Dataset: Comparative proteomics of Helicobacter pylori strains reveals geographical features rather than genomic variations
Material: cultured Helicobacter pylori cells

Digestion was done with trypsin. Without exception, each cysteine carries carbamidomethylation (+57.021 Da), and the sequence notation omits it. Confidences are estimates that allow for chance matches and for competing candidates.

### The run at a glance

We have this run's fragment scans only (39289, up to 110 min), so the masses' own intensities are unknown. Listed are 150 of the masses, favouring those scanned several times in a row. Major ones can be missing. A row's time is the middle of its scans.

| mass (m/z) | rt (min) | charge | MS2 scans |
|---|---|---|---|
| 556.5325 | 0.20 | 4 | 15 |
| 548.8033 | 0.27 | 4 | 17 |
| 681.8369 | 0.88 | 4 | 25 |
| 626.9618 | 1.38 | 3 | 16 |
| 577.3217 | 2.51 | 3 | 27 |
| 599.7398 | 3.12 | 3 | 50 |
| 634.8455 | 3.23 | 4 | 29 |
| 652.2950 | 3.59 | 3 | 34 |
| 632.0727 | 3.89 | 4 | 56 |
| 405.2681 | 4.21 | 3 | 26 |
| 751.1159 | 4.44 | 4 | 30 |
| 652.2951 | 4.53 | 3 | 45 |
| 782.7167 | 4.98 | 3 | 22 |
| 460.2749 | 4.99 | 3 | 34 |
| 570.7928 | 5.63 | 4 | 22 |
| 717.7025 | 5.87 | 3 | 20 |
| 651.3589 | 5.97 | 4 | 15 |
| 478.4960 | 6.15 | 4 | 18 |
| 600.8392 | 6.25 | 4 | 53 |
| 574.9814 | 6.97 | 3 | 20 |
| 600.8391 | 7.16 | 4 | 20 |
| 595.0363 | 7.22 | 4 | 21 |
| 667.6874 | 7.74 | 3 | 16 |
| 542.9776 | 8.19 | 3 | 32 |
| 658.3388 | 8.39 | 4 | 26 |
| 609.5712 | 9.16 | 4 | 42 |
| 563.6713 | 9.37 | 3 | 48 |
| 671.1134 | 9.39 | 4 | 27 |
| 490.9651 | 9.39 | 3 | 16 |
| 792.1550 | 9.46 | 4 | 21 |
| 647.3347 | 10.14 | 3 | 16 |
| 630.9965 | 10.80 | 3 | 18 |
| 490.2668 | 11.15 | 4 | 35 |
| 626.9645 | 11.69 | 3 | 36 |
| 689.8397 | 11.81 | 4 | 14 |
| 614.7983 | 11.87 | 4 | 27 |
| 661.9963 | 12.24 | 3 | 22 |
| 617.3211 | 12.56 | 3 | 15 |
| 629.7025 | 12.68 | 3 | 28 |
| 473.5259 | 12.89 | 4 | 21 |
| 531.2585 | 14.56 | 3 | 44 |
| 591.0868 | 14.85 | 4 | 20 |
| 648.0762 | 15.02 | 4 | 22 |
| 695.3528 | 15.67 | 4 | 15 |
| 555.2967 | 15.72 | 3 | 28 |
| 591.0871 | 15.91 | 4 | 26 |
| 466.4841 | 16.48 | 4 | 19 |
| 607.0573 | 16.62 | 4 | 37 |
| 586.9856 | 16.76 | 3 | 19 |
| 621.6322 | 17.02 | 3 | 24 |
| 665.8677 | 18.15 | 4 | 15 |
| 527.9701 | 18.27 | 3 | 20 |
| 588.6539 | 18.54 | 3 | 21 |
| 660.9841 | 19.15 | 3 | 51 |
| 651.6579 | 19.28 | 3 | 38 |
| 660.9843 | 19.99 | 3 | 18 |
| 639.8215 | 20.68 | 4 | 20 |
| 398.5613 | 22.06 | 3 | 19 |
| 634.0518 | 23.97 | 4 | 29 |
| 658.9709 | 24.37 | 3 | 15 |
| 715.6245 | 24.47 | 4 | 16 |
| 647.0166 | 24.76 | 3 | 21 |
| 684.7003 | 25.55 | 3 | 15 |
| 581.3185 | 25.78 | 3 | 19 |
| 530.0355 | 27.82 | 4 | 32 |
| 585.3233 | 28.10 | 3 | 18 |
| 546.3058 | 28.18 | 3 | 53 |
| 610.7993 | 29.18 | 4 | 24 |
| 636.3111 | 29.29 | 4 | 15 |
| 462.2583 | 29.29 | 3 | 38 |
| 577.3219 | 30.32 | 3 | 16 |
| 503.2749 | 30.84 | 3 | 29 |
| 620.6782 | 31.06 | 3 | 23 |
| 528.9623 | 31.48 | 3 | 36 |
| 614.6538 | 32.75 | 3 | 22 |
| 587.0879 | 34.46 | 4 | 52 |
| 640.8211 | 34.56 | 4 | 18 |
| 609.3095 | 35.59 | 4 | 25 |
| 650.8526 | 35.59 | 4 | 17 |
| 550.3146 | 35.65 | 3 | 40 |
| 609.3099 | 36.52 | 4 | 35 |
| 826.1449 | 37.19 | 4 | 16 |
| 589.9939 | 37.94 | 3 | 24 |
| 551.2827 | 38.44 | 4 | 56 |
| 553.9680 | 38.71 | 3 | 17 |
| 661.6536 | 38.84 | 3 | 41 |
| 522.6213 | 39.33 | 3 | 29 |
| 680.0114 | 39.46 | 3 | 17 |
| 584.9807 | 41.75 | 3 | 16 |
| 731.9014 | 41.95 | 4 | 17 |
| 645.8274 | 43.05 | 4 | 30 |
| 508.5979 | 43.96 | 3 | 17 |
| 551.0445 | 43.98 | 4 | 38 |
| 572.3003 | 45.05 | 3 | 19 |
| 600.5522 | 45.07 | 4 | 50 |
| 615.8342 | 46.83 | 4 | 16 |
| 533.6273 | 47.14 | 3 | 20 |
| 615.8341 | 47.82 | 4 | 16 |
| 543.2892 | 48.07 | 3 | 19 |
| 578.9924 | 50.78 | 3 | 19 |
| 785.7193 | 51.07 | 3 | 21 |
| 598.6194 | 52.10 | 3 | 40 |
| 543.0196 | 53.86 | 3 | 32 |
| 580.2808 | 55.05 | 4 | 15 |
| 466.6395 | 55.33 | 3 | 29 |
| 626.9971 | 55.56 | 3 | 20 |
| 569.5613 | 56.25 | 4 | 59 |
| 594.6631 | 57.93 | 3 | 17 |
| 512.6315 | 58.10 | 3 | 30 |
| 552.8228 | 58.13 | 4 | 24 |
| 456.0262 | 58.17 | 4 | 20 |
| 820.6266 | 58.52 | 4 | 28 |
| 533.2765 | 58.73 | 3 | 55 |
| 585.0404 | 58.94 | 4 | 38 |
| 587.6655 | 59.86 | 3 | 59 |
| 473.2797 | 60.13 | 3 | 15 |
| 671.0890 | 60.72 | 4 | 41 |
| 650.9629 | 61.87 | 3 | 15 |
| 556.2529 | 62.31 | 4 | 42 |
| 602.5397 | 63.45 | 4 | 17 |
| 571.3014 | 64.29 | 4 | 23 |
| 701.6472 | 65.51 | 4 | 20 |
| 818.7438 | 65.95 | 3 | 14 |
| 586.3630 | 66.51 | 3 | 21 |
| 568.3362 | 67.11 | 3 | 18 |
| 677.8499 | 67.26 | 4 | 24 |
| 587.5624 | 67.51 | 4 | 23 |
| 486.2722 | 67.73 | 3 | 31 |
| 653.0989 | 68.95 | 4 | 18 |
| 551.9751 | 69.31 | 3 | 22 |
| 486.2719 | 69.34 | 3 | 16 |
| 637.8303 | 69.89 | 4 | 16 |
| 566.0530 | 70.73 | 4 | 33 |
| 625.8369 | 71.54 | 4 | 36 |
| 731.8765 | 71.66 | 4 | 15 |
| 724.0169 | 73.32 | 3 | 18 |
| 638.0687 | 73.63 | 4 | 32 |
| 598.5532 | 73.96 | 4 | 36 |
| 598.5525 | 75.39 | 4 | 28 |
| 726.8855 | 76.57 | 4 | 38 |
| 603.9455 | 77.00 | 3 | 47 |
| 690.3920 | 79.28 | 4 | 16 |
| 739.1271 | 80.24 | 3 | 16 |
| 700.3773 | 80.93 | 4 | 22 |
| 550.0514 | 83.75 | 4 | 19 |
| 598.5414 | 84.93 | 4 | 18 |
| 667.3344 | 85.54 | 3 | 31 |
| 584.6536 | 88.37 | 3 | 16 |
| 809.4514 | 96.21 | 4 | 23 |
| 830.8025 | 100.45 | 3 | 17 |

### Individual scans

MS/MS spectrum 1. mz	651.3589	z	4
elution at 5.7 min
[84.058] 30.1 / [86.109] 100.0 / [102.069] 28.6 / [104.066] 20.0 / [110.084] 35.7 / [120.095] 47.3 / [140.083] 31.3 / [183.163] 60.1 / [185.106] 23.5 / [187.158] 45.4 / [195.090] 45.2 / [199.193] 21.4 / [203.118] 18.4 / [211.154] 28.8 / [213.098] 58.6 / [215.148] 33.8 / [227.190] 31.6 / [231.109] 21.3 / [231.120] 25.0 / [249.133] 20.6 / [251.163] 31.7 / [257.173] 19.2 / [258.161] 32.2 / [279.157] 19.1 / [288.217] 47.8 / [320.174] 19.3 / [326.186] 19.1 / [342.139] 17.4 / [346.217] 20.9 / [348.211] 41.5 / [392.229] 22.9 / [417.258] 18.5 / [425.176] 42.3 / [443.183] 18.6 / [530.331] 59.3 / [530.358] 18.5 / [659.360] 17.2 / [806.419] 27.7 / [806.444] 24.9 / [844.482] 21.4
Putative peptide: ETETLMPLPIHLAHQLTFALAQK
Est. probability: 60%
Ions assigned: 342.139 is b3-H2O+, 346.217 is y3+, 443.183 is b4-H2O+, 530.331 is y5+, 844.482 is y15++

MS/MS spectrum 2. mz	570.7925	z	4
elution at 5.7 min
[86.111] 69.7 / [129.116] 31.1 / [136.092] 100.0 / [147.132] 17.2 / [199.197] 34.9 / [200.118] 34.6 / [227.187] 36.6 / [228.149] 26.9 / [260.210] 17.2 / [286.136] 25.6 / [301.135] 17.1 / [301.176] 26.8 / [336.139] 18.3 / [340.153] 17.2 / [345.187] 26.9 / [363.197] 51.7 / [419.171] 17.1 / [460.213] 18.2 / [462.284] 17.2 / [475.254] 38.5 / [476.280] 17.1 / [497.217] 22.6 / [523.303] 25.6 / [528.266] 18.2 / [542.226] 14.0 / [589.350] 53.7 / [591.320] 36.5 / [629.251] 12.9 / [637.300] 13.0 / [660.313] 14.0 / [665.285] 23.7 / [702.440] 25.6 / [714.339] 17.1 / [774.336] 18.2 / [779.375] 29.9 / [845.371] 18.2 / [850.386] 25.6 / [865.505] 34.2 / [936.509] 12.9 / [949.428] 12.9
Putative peptide: LSEDGYLAAGVPGTVAGMEAMLK
Est. probability: 90%
Ions assigned: 462.284 is y4+, 475.254 is y9++, 591.320 is y5+, 665.285 is b6+, 779.375 is y7+, 850.386 is y8+

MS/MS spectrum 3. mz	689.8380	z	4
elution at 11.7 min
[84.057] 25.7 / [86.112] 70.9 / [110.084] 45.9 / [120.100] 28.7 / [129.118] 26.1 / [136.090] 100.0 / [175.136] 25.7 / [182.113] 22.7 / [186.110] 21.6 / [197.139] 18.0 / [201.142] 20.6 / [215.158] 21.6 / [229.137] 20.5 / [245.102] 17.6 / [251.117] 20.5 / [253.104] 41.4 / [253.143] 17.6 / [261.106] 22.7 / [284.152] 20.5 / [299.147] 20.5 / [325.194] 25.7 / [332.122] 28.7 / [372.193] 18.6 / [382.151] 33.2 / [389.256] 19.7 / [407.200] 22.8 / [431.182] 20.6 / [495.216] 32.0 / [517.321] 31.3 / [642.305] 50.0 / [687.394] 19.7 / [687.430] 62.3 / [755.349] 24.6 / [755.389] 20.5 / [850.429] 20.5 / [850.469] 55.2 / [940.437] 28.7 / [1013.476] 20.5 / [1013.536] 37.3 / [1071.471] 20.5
Putative peptide: IEHDFIGQMEISDEVYYGIQTLR
Est. probability: 90%
Ions assigned: 136.090 is y2-NH3++, 389.256 is y3+, 431.182 is int SDEV, 495.216 is b4+, 517.321 is y4+, 642.305 is b5+, 687.430 is y6+, 755.389 is b6+, 850.469 is y7+, 940.437 is b8+, 1013.536 is y8+, 1071.471 is b9+

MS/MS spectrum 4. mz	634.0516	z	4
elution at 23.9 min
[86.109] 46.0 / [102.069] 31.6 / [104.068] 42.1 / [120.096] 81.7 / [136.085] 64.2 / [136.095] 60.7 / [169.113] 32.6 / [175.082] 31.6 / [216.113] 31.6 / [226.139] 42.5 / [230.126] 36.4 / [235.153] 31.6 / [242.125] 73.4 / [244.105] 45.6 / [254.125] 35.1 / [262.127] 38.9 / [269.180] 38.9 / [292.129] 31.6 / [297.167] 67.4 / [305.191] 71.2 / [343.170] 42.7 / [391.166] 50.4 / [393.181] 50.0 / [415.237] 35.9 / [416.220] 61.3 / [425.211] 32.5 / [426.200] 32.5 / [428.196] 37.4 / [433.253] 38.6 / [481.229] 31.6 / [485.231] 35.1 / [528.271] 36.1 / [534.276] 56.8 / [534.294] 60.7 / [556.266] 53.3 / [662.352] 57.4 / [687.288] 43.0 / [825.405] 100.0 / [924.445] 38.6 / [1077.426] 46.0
Putative peptide: SSPAGAMGAMFNEVTSAVYQTQGTK
Est. probability: 90%
Ions assigned: 254.125 is b3-H2O+, 305.191 is y3+, 343.170 is b4+, 391.166 is int FNE, 393.181 is int YQT, 415.237 is y4-H2O+, 416.220 is y4-NH3+, 428.196 is int PAGAM, 433.253 is y4+, 534.294 is y5+, 662.352 is y6+, 825.405 is y7+, 924.445 is y8+

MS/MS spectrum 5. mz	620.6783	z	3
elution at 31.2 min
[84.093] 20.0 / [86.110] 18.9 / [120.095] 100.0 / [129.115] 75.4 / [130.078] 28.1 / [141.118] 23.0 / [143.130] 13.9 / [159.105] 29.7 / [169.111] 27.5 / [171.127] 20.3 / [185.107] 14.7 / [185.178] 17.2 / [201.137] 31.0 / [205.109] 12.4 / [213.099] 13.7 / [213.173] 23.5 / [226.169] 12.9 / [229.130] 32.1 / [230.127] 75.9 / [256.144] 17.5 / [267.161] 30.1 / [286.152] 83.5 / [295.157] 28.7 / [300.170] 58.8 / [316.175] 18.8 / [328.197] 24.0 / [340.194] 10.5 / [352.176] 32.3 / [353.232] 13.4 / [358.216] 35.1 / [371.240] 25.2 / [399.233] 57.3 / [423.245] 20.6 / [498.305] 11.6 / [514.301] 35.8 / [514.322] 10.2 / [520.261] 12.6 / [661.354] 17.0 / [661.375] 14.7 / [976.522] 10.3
Putative peptide: VADLVLWSPAFFGVKPN
Est. probability: 90%
Ions assigned: 286.152 is b3+, 358.216 is y3+, 371.240 is a4+, 399.233 is b4+, 498.305 is b5+, 514.301 is y5+, 661.375 is y6+, 976.522 is y9+

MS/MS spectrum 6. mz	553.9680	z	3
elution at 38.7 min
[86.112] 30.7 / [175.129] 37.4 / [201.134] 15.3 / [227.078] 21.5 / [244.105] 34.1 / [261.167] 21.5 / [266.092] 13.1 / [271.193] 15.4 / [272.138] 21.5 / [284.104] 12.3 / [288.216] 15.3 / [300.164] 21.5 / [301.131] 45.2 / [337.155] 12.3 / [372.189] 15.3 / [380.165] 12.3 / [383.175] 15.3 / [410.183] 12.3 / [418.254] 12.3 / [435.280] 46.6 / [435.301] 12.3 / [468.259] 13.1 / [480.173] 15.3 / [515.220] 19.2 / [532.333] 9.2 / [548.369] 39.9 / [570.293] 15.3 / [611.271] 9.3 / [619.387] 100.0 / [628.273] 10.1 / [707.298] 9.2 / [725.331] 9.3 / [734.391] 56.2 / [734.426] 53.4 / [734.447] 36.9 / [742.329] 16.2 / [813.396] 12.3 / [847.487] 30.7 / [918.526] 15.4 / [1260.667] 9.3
Putative peptide: DQGVDINALDALFLR
Est. probability: 99%
Ions assigned: 418.254 is y3-NH3+, 435.280 is y3+, 515.220 is b5+, 548.369 is y4+, 611.271 is b6-NH3+, 619.387 is y5+, 628.273 is b6+, 725.331 is b7-NH3+, 734.426 is y6+, 742.329 is b7+, 813.396 is b8+, 847.487 is y7+, 918.526 is y8+, 1260.667 is y11+

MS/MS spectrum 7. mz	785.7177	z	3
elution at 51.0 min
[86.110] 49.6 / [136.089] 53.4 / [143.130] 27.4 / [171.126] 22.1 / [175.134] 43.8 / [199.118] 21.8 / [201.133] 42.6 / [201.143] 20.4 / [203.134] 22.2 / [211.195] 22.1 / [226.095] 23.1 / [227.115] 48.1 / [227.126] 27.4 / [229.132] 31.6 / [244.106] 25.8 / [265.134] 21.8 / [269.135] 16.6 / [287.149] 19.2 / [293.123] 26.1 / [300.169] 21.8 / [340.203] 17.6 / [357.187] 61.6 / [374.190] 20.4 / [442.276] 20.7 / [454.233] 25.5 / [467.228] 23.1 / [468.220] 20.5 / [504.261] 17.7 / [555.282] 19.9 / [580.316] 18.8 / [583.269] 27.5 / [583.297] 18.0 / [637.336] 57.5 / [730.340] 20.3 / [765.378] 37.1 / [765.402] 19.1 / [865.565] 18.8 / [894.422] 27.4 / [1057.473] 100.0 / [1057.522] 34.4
Putative peptide: GLADIFPEINEVYEQGLYER
Est. probability: 90%
Ions assigned: 357.187 is b4+, 374.190 is y6-H2O++, 454.233 is int PEIN, 467.228 is y3+, 580.316 is y4+, 583.269 is int PEINE, 637.336 is y5+, 765.378 is y6+, 894.422 is y7+, 1057.473 is y8+, 1057.522 is y17++

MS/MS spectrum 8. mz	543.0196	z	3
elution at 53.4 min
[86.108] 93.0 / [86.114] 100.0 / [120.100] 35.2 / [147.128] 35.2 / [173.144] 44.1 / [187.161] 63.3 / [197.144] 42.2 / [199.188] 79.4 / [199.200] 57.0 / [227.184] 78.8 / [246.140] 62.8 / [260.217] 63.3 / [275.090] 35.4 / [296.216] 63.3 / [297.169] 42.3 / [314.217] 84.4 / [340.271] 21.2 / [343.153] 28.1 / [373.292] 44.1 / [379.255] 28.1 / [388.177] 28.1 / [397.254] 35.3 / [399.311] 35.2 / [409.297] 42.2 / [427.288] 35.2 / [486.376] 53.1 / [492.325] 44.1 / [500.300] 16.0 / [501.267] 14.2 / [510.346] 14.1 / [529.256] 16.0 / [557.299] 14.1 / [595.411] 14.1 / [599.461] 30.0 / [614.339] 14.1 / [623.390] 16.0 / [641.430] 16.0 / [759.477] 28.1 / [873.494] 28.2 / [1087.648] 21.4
Putative peptide: LLSLITLNCIILLK
Est. probability: 99%
Ions assigned: 199.188 is a2+, 227.184 is b2+, 314.217 is b3+, 373.292 is y3+, 409.297 is b4-H2O+, 427.288 is b4+, 486.376 is y4+, 500.300 is int CIIL, 599.461 is y5+, 623.390 is b6-H2O+, 641.430 is b6+, 759.477 is y6+, 873.494 is y7+, 1087.648 is y9+

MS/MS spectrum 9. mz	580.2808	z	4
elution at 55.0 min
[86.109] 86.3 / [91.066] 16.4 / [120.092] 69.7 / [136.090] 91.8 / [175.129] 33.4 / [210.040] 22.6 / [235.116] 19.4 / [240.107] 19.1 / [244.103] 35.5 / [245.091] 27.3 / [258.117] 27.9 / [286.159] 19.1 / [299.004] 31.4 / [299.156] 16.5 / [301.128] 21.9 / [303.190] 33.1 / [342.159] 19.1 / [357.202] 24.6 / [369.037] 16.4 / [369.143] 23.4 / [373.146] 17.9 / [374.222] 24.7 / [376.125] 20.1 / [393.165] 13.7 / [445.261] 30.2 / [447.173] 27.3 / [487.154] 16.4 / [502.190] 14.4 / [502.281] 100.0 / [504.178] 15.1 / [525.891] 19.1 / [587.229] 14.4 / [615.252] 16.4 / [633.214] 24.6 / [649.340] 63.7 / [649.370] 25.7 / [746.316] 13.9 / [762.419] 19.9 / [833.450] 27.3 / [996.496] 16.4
Putative peptide: MDEQELINEGYYAIFGAAGAR
Est. probability: 99%
Ions assigned: 286.159 is y3-NH3+, 303.190 is y3+, 357.202 is y4-NH3+, 374.222 is y4+, 376.125 is b3+, 445.261 is y5+, 487.154 is b4-NH3+, 502.190 is int DEQE, 502.281 is y6+, 504.178 is b4+, 633.214 is b5+, 649.340 is y7+, 746.316 is b6+, 762.419 is y8+, 833.450 is y9+, 996.496 is y10+

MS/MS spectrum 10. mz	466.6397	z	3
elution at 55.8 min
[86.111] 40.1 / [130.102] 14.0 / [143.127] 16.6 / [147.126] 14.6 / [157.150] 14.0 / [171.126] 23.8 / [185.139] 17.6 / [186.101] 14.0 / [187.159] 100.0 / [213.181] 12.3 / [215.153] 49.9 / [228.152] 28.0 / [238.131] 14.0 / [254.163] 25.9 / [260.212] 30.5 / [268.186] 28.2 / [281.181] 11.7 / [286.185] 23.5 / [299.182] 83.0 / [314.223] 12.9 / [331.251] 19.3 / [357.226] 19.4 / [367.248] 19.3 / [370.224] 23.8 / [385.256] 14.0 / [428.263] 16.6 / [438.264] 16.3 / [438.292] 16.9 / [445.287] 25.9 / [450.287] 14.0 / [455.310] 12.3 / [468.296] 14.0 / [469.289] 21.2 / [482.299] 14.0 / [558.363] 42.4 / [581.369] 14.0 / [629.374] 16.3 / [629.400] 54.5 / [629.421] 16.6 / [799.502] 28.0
Putative peptide: TLVATLAVALNALK
Est. probability: 90%
Ions assigned: 367.248 is b4-H2O+, 385.256 is b4+, 428.263 is y4-NH3+, 445.287 is y4+, 468.296 is b5-H2O+, 558.363 is y5+, 581.369 is b6-H2O+, 629.400 is y6+, 799.502 is y8+

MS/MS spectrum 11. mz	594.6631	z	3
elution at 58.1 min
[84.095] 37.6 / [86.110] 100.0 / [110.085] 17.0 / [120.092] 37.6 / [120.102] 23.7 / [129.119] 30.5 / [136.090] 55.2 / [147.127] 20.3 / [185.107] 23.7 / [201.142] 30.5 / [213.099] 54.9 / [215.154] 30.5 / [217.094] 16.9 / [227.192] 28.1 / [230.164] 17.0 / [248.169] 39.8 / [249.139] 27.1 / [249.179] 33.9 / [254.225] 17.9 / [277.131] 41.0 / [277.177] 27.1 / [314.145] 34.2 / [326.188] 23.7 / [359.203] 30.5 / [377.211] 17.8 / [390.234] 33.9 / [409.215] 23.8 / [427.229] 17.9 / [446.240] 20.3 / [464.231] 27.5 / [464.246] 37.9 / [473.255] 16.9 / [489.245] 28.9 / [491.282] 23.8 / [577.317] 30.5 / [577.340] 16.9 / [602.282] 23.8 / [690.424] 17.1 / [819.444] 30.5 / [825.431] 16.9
Putative peptide: YILTPDIFEILSETK
Est. probability: 99%
Ions assigned: 248.169 is y2+, 359.203 is y3-H2O+, 377.211 is y3+, 390.234 is b3+, 446.240 is y4-H2O+, 464.231 is y4+, 491.282 is b4+, 577.317 is y5+, 602.282 is int PDIFE, 690.424 is y6+, 819.444 is y7+

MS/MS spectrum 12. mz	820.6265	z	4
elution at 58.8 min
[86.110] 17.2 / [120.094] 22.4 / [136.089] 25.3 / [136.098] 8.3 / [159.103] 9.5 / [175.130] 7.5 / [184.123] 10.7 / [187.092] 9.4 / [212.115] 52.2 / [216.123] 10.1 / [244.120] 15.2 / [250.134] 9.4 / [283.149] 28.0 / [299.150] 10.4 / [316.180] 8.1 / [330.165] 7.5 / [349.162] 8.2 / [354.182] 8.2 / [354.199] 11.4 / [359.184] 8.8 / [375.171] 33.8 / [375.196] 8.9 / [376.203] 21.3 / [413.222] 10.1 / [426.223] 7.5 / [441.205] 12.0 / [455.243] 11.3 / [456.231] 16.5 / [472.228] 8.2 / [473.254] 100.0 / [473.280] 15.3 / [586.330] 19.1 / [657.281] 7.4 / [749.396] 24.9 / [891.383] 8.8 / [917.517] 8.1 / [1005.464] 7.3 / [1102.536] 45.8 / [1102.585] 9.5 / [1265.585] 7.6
Putative peptide: GLGWEYMGEWNGLFPNYYPANAYLPGGSR
Est. probability: 30%
Could also be: GIGWEYMGEWNGLFPNYYPANAYLPGGSR - 30%
The I/L forms fit the peaks equally well.
Ions assigned (first sequence): 354.182 is int PANA, 375.171 is int PNY, 375.196 is y7++, 376.203 is y4+, 455.243 is y5-H2O+, 456.231 is y5-NH3+, 473.254 is y5+, 586.330 is y6+, 749.396 is y7+, 1102.585 is y11+, 1265.585 is y12+

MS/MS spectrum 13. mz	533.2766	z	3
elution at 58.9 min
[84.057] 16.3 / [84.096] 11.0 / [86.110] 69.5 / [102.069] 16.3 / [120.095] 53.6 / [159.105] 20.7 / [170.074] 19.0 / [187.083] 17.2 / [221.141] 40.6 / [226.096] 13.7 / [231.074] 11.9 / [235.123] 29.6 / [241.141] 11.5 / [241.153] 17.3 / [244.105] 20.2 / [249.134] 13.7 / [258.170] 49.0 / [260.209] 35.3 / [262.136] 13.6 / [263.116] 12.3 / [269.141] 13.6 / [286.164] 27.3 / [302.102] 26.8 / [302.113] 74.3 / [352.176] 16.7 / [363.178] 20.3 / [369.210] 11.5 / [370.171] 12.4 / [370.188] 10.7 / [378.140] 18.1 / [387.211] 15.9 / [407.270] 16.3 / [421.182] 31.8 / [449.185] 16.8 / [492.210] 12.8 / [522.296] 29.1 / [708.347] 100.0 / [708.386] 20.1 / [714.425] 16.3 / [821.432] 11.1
Putative peptide: WVTFNEIADDFLK
Est. probability: 99%
Ions assigned: 258.170 is a2+, 260.209 is y2+, 286.164 is b2+, 302.102 is int ADD, 369.210 is b3-H2O+, 387.211 is b3+, 407.270 is y3+, 492.210 is int TFNE, 522.296 is y4+, 708.347 is y6+, 821.432 is y7+

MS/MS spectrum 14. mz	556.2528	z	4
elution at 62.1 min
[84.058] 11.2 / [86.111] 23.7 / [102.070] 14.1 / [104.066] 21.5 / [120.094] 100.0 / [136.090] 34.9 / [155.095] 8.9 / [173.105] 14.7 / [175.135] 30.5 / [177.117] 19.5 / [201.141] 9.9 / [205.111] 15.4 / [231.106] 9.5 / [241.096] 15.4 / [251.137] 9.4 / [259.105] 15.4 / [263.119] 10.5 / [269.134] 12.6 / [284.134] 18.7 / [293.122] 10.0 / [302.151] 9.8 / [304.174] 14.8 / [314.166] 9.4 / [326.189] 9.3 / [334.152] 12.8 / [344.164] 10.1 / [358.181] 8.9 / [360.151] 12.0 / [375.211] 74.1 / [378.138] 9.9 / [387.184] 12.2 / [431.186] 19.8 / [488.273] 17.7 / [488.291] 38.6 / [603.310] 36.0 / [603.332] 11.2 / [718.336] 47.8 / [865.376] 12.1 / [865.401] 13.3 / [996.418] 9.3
Putative peptide: ATEEIYEGFADMFDDLAER
Est. probability: 90%
Ions assigned: 284.134 is b3-H2O+, 302.151 is y5++, 314.166 is int LAE, 358.181 is y3-NH3+, 375.211 is y3+, 431.186 is b4+, 488.291 is y4+, 603.310 is y5+, 718.336 is y6+, 865.401 is y7+, 996.418 is y8+

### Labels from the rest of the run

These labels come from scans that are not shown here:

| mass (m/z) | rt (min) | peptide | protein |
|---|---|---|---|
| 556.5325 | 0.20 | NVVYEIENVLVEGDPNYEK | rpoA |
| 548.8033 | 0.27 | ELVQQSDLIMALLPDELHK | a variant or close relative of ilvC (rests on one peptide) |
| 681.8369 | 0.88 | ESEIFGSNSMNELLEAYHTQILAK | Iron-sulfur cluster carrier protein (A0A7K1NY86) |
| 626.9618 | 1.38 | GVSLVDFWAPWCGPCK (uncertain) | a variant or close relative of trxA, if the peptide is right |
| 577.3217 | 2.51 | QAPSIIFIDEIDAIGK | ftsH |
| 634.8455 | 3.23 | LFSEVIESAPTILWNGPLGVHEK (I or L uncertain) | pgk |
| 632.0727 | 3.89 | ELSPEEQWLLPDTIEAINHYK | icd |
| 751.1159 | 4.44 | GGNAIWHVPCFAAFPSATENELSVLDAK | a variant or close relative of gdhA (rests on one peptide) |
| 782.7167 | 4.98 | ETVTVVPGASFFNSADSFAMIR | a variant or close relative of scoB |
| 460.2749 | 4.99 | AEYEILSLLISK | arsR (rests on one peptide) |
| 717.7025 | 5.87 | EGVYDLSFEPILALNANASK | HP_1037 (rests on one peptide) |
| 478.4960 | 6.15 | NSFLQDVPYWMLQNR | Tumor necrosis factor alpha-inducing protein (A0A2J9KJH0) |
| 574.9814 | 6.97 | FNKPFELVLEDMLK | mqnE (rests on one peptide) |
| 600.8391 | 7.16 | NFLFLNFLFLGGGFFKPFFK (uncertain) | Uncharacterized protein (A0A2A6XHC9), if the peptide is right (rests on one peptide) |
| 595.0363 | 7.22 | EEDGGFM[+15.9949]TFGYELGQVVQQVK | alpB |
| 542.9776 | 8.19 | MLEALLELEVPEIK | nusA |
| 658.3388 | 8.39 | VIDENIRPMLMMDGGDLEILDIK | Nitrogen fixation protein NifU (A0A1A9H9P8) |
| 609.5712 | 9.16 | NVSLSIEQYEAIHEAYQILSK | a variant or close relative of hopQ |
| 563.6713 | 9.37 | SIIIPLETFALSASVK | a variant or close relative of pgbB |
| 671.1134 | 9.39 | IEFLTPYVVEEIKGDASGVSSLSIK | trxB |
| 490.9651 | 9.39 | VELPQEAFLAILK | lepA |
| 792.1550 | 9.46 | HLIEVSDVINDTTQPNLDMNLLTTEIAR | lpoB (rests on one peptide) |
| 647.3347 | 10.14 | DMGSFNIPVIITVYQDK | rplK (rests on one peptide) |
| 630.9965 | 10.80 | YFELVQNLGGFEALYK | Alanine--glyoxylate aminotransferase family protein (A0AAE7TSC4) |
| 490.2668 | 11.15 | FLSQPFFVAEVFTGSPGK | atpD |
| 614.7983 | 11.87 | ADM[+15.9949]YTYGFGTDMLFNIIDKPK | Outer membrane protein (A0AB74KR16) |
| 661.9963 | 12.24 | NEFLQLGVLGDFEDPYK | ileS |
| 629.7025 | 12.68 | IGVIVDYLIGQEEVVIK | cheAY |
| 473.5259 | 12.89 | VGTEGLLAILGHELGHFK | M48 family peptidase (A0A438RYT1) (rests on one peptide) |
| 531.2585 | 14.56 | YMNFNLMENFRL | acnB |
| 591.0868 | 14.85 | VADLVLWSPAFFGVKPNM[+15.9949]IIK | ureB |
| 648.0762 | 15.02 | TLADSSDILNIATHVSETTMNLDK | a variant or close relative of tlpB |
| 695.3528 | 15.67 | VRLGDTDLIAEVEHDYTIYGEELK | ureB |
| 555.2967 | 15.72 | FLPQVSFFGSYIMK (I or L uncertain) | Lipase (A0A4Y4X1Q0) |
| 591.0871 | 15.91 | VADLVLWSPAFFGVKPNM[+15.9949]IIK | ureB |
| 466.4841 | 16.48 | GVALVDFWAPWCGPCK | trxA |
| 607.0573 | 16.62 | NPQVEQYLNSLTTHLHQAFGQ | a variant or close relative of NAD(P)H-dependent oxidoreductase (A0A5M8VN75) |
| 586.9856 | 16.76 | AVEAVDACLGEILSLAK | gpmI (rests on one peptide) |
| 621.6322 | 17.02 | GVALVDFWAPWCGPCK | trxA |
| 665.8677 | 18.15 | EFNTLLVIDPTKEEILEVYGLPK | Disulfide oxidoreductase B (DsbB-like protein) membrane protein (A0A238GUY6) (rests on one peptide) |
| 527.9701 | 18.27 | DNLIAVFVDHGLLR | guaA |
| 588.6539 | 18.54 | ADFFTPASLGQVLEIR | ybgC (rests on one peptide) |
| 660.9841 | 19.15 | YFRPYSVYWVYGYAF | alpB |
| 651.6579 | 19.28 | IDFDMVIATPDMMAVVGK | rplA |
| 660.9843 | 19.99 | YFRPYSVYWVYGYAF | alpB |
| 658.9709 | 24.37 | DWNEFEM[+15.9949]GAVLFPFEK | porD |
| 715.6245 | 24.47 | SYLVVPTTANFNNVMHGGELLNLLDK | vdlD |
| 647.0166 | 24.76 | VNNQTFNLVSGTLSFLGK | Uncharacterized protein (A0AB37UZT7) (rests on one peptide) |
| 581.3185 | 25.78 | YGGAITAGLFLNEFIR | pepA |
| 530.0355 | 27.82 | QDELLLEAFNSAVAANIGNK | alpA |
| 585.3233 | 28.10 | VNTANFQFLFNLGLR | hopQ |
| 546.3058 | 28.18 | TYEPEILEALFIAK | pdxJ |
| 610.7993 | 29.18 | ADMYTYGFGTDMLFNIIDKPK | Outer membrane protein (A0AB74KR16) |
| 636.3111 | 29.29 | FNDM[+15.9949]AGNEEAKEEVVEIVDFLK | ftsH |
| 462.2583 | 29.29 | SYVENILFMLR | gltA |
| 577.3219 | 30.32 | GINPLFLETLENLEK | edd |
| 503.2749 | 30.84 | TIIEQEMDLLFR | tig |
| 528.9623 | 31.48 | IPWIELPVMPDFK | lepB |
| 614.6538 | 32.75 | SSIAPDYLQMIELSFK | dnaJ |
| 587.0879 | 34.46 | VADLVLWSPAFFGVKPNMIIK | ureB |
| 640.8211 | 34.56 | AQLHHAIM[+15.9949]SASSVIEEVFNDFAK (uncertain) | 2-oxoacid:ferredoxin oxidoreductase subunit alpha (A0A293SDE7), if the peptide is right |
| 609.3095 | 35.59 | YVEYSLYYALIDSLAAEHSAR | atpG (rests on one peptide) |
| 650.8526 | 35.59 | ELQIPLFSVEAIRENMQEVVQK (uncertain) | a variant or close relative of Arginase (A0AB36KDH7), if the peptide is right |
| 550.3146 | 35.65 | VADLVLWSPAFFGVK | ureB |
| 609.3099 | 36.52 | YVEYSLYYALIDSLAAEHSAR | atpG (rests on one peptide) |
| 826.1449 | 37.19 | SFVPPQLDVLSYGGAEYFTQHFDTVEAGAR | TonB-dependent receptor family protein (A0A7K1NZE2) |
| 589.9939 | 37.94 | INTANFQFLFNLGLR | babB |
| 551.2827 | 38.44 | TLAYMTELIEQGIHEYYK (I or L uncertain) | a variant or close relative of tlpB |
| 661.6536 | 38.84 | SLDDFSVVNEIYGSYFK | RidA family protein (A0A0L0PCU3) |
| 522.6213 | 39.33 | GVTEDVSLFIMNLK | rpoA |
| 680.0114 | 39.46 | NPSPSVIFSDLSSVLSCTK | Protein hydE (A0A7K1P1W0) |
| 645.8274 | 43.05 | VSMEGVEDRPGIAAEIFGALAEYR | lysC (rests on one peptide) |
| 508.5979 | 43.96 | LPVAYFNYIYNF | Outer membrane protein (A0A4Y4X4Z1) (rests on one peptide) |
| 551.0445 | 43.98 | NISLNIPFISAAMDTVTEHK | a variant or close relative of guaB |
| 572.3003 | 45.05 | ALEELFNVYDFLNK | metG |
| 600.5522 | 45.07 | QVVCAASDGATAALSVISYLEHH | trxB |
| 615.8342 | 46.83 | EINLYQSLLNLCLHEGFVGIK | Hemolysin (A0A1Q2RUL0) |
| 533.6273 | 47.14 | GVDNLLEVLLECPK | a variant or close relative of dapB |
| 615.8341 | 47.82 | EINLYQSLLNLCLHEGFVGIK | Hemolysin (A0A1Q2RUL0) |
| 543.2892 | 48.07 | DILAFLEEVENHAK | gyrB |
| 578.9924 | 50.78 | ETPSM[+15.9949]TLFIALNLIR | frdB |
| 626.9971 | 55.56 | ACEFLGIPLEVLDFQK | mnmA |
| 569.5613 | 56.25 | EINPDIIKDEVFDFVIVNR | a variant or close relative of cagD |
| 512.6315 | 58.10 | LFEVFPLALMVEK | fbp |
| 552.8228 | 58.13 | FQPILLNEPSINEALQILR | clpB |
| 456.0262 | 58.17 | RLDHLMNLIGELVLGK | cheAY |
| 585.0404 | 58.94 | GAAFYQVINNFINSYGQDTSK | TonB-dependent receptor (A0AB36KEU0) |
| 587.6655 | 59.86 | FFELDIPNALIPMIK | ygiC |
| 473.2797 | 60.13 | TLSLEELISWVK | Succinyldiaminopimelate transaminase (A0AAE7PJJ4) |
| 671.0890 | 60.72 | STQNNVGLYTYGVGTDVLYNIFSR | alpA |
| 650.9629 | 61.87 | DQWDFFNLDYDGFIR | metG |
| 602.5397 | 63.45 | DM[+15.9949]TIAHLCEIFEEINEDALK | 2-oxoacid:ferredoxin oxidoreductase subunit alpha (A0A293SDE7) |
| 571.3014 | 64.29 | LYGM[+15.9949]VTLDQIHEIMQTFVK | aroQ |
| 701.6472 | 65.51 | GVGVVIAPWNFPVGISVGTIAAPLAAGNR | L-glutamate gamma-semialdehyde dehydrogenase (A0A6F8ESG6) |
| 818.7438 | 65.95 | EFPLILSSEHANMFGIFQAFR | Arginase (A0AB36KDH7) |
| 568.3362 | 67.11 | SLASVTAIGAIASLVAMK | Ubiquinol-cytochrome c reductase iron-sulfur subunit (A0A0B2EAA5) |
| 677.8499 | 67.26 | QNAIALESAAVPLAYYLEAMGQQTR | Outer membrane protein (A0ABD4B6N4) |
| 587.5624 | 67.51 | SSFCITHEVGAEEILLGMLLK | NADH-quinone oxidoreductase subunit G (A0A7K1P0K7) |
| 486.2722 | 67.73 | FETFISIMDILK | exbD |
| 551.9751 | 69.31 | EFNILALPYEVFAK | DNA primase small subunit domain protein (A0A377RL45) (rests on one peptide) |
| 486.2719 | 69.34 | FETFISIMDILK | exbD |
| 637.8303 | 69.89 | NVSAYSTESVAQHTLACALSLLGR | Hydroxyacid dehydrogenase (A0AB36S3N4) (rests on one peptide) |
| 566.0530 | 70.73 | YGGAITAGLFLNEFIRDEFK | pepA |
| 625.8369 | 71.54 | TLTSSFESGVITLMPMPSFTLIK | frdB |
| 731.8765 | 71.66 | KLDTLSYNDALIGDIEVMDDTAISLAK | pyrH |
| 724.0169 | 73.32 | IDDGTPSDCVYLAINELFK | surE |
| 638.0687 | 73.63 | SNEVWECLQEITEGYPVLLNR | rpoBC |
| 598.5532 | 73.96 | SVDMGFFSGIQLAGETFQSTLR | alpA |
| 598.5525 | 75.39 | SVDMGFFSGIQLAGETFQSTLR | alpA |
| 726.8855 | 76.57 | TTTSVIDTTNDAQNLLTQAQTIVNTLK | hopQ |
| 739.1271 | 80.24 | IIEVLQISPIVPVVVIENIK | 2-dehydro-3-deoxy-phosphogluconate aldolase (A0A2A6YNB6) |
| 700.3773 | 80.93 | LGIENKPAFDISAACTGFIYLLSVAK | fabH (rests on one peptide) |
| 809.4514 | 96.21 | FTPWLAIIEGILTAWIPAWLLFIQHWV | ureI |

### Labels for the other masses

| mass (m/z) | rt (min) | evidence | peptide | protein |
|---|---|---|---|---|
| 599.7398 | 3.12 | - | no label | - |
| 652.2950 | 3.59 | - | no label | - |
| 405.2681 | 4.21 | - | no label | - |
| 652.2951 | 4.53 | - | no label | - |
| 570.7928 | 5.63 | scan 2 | LSEDGYLAAGVPGTVAGMEAMLK | Glutathione hydrolase proenzyme (A0A1Q9JC25) |
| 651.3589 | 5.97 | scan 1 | ETETLMPLPIHLAHQLTFALAQK (uncertain) | metK, if the peptide is right |
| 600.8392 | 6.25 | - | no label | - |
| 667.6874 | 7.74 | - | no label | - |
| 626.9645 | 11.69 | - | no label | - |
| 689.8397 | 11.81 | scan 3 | IEHDFIGQMEISDEVYYGIQTLR | aspA |
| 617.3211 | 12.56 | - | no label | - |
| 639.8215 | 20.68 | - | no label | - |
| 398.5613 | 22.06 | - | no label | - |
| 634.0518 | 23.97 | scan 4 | SSPAGAMGAMFNEVTSAVYQTQGTK | 2-oxoacid:ferredoxin oxidoreductase subunit alpha (A0A293SDE7) |
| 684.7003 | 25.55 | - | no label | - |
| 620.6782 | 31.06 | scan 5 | VADLVLWSPAFFGVKPN | ureB |
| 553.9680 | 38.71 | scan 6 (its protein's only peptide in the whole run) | DQGVDINALDALFLR | mltG (rests on one peptide) |
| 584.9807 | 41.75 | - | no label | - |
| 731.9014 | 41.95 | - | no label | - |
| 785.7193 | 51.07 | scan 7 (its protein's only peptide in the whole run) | GLADIFPEINEVYEQGLYER | Chromosome partitioning protein ParB (A0ABD6QZ00) (rests on one peptide) |
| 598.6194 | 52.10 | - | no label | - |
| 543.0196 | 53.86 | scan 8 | LLSLITLNCIILLK | Lactate utilization protein C (A0A7K1P293) |
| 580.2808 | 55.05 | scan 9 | MDEQELINEGYYAIFGAAGAR | acnB |
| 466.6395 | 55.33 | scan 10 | TLVATLAVALNALK | secA |
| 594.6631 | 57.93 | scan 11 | YILTPDIFEILSETK | galU |
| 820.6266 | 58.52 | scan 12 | GLGWEYMGEWNGLFPNYYPANAYLPGGSR (only a guess) | hofC, if the peptide is right |
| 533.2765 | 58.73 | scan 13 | WVTFNEIADDFLK | pgdA |
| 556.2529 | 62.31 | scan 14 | ATEEIYEGFADMFDDLAER | a variant or close relative of dps |
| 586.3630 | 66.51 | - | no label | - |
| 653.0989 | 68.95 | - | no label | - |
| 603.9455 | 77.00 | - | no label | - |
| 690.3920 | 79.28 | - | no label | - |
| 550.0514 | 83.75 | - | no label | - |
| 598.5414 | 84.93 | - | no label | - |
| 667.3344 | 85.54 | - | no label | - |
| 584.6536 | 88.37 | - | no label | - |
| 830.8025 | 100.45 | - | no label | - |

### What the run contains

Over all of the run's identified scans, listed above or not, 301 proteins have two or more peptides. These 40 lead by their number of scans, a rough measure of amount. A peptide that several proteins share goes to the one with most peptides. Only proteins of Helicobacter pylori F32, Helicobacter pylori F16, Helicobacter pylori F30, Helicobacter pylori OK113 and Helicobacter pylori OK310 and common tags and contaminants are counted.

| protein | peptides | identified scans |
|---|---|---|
| Chaperonin GroEL (groEL, P42383) | 13 | 2851 |
| Alkyl hydroperoxide reductase C (ahpC, P21762) | 7 | 2812 |
| Elongation factor Tu (tuf, P56003) | 4 | 964 |
| Flavodoxin (fldA, Q9ZK53) | 4 | 705 |
| Urease subunit beta (ureB, P69996) | 9 | 436 |
| DNA protection during starvation protein (dps, P43313) | 3 | 233 |
| Adhesin (alpA, A0PAQ8) | 10 | 227 |
| Bacterial non-heme ferritin (ftnA, P52093) | 5 | 216 |
| Urease subunit alpha (ureA, P14916) | 3 | 185 |
| Succinyl-CoA:3-ketoacid coenzyme A transferase subunit B (scoB, P56007) | 3 | 171 |
| 3-dehydroquinate dehydratase (aroQ, Q48255) | 3 | 155 |
| Adhesin (alpB, A0PAR3) | 8 | 147 |
| HopQ (hopQ, Q3KRX2) | 12 | 145 |
| ATP synthase subunit beta (atpD, Q9ZK81) | 7 | 124 |
| Thioredoxin reductase (trxB, P56431) | 4 | 121 |
| Cytosol aminopeptidase (pepA, O25294) | 3 | 120 |
| Bifunctional DNA-directed RNA polymerase subunit beta-beta' (rpoBC, O25806) | 18 | 118 |
| Methyl-accepting chemotaxis protein TlpB (tlpB, A0AAE7AND4) | 9 | 103 |
| Thiol peroxidase (tpx, O25151) | 2 | 103 |
| HtrA (htrA, A0A5P6A8C4) | 4 | 102 |
| 2-oxoacid:ferredoxin oxidoreductase subunit alpha (RGC53_05220, A0A293SDE7) | 6 | 95 |
| Aconitate hydratase B (acnB, P56418) | 8 | 93 |
| Enolase (eno, P48285) | 6 | 84 |
| Citrate synthase (gltA, Q9ZN37) | 3 | 84 |
| Isocitrate dehydrogenase [NADP] (icd, P56063) | 2 | 84 |
| Inosine-5'-monophosphate dehydrogenase (guaB, P56088) | 3 | 82 |
| Outer membrane protein (EGM89_04190, A0AB74KR16) | 4 | 81 |
| Sensor histidine kinase CheAY (cheAY, O25153) | 7 | 80 |
| Biopolymer transport protein ExbD (exbD, A0A1Q2QV09) | 5 | 75 |
| TonB-dependent receptor (B0X41_01930, A0AB36KEU0) | 5 | 73 |
| Acid--amine ligase YgiC (ygiC, A0AAD1G4H9) | 4 | 72 |
| Chaperone protein DnaK (dnaK, P55994) | 4 | 70 |
| CagD (cagD, P94837) | 2 | 69 |
| Trigger factor (tig, P56420) | 5 | 66 |
| DNA-directed RNA polymerase subunit alpha (rpoA, Q9ZJT5) | 2 | 65 |
| Peptidoglycan deacetylase (pgdA, O25080) | 5 | 63 |
| Pyridoxine 5'-phosphate synthase (pdxJ, A0A6F8EW83) | 2 | 59 |
| Thioredoxin (trxA, P66928) | 3 | 58 |
| Outer membrane beta-barrel protein HofC (hofC, A0A0T6M6C4) | 3 | 58 |
| Aspartate ammonia-lyase (aspA, P56149) | 5 | 53 |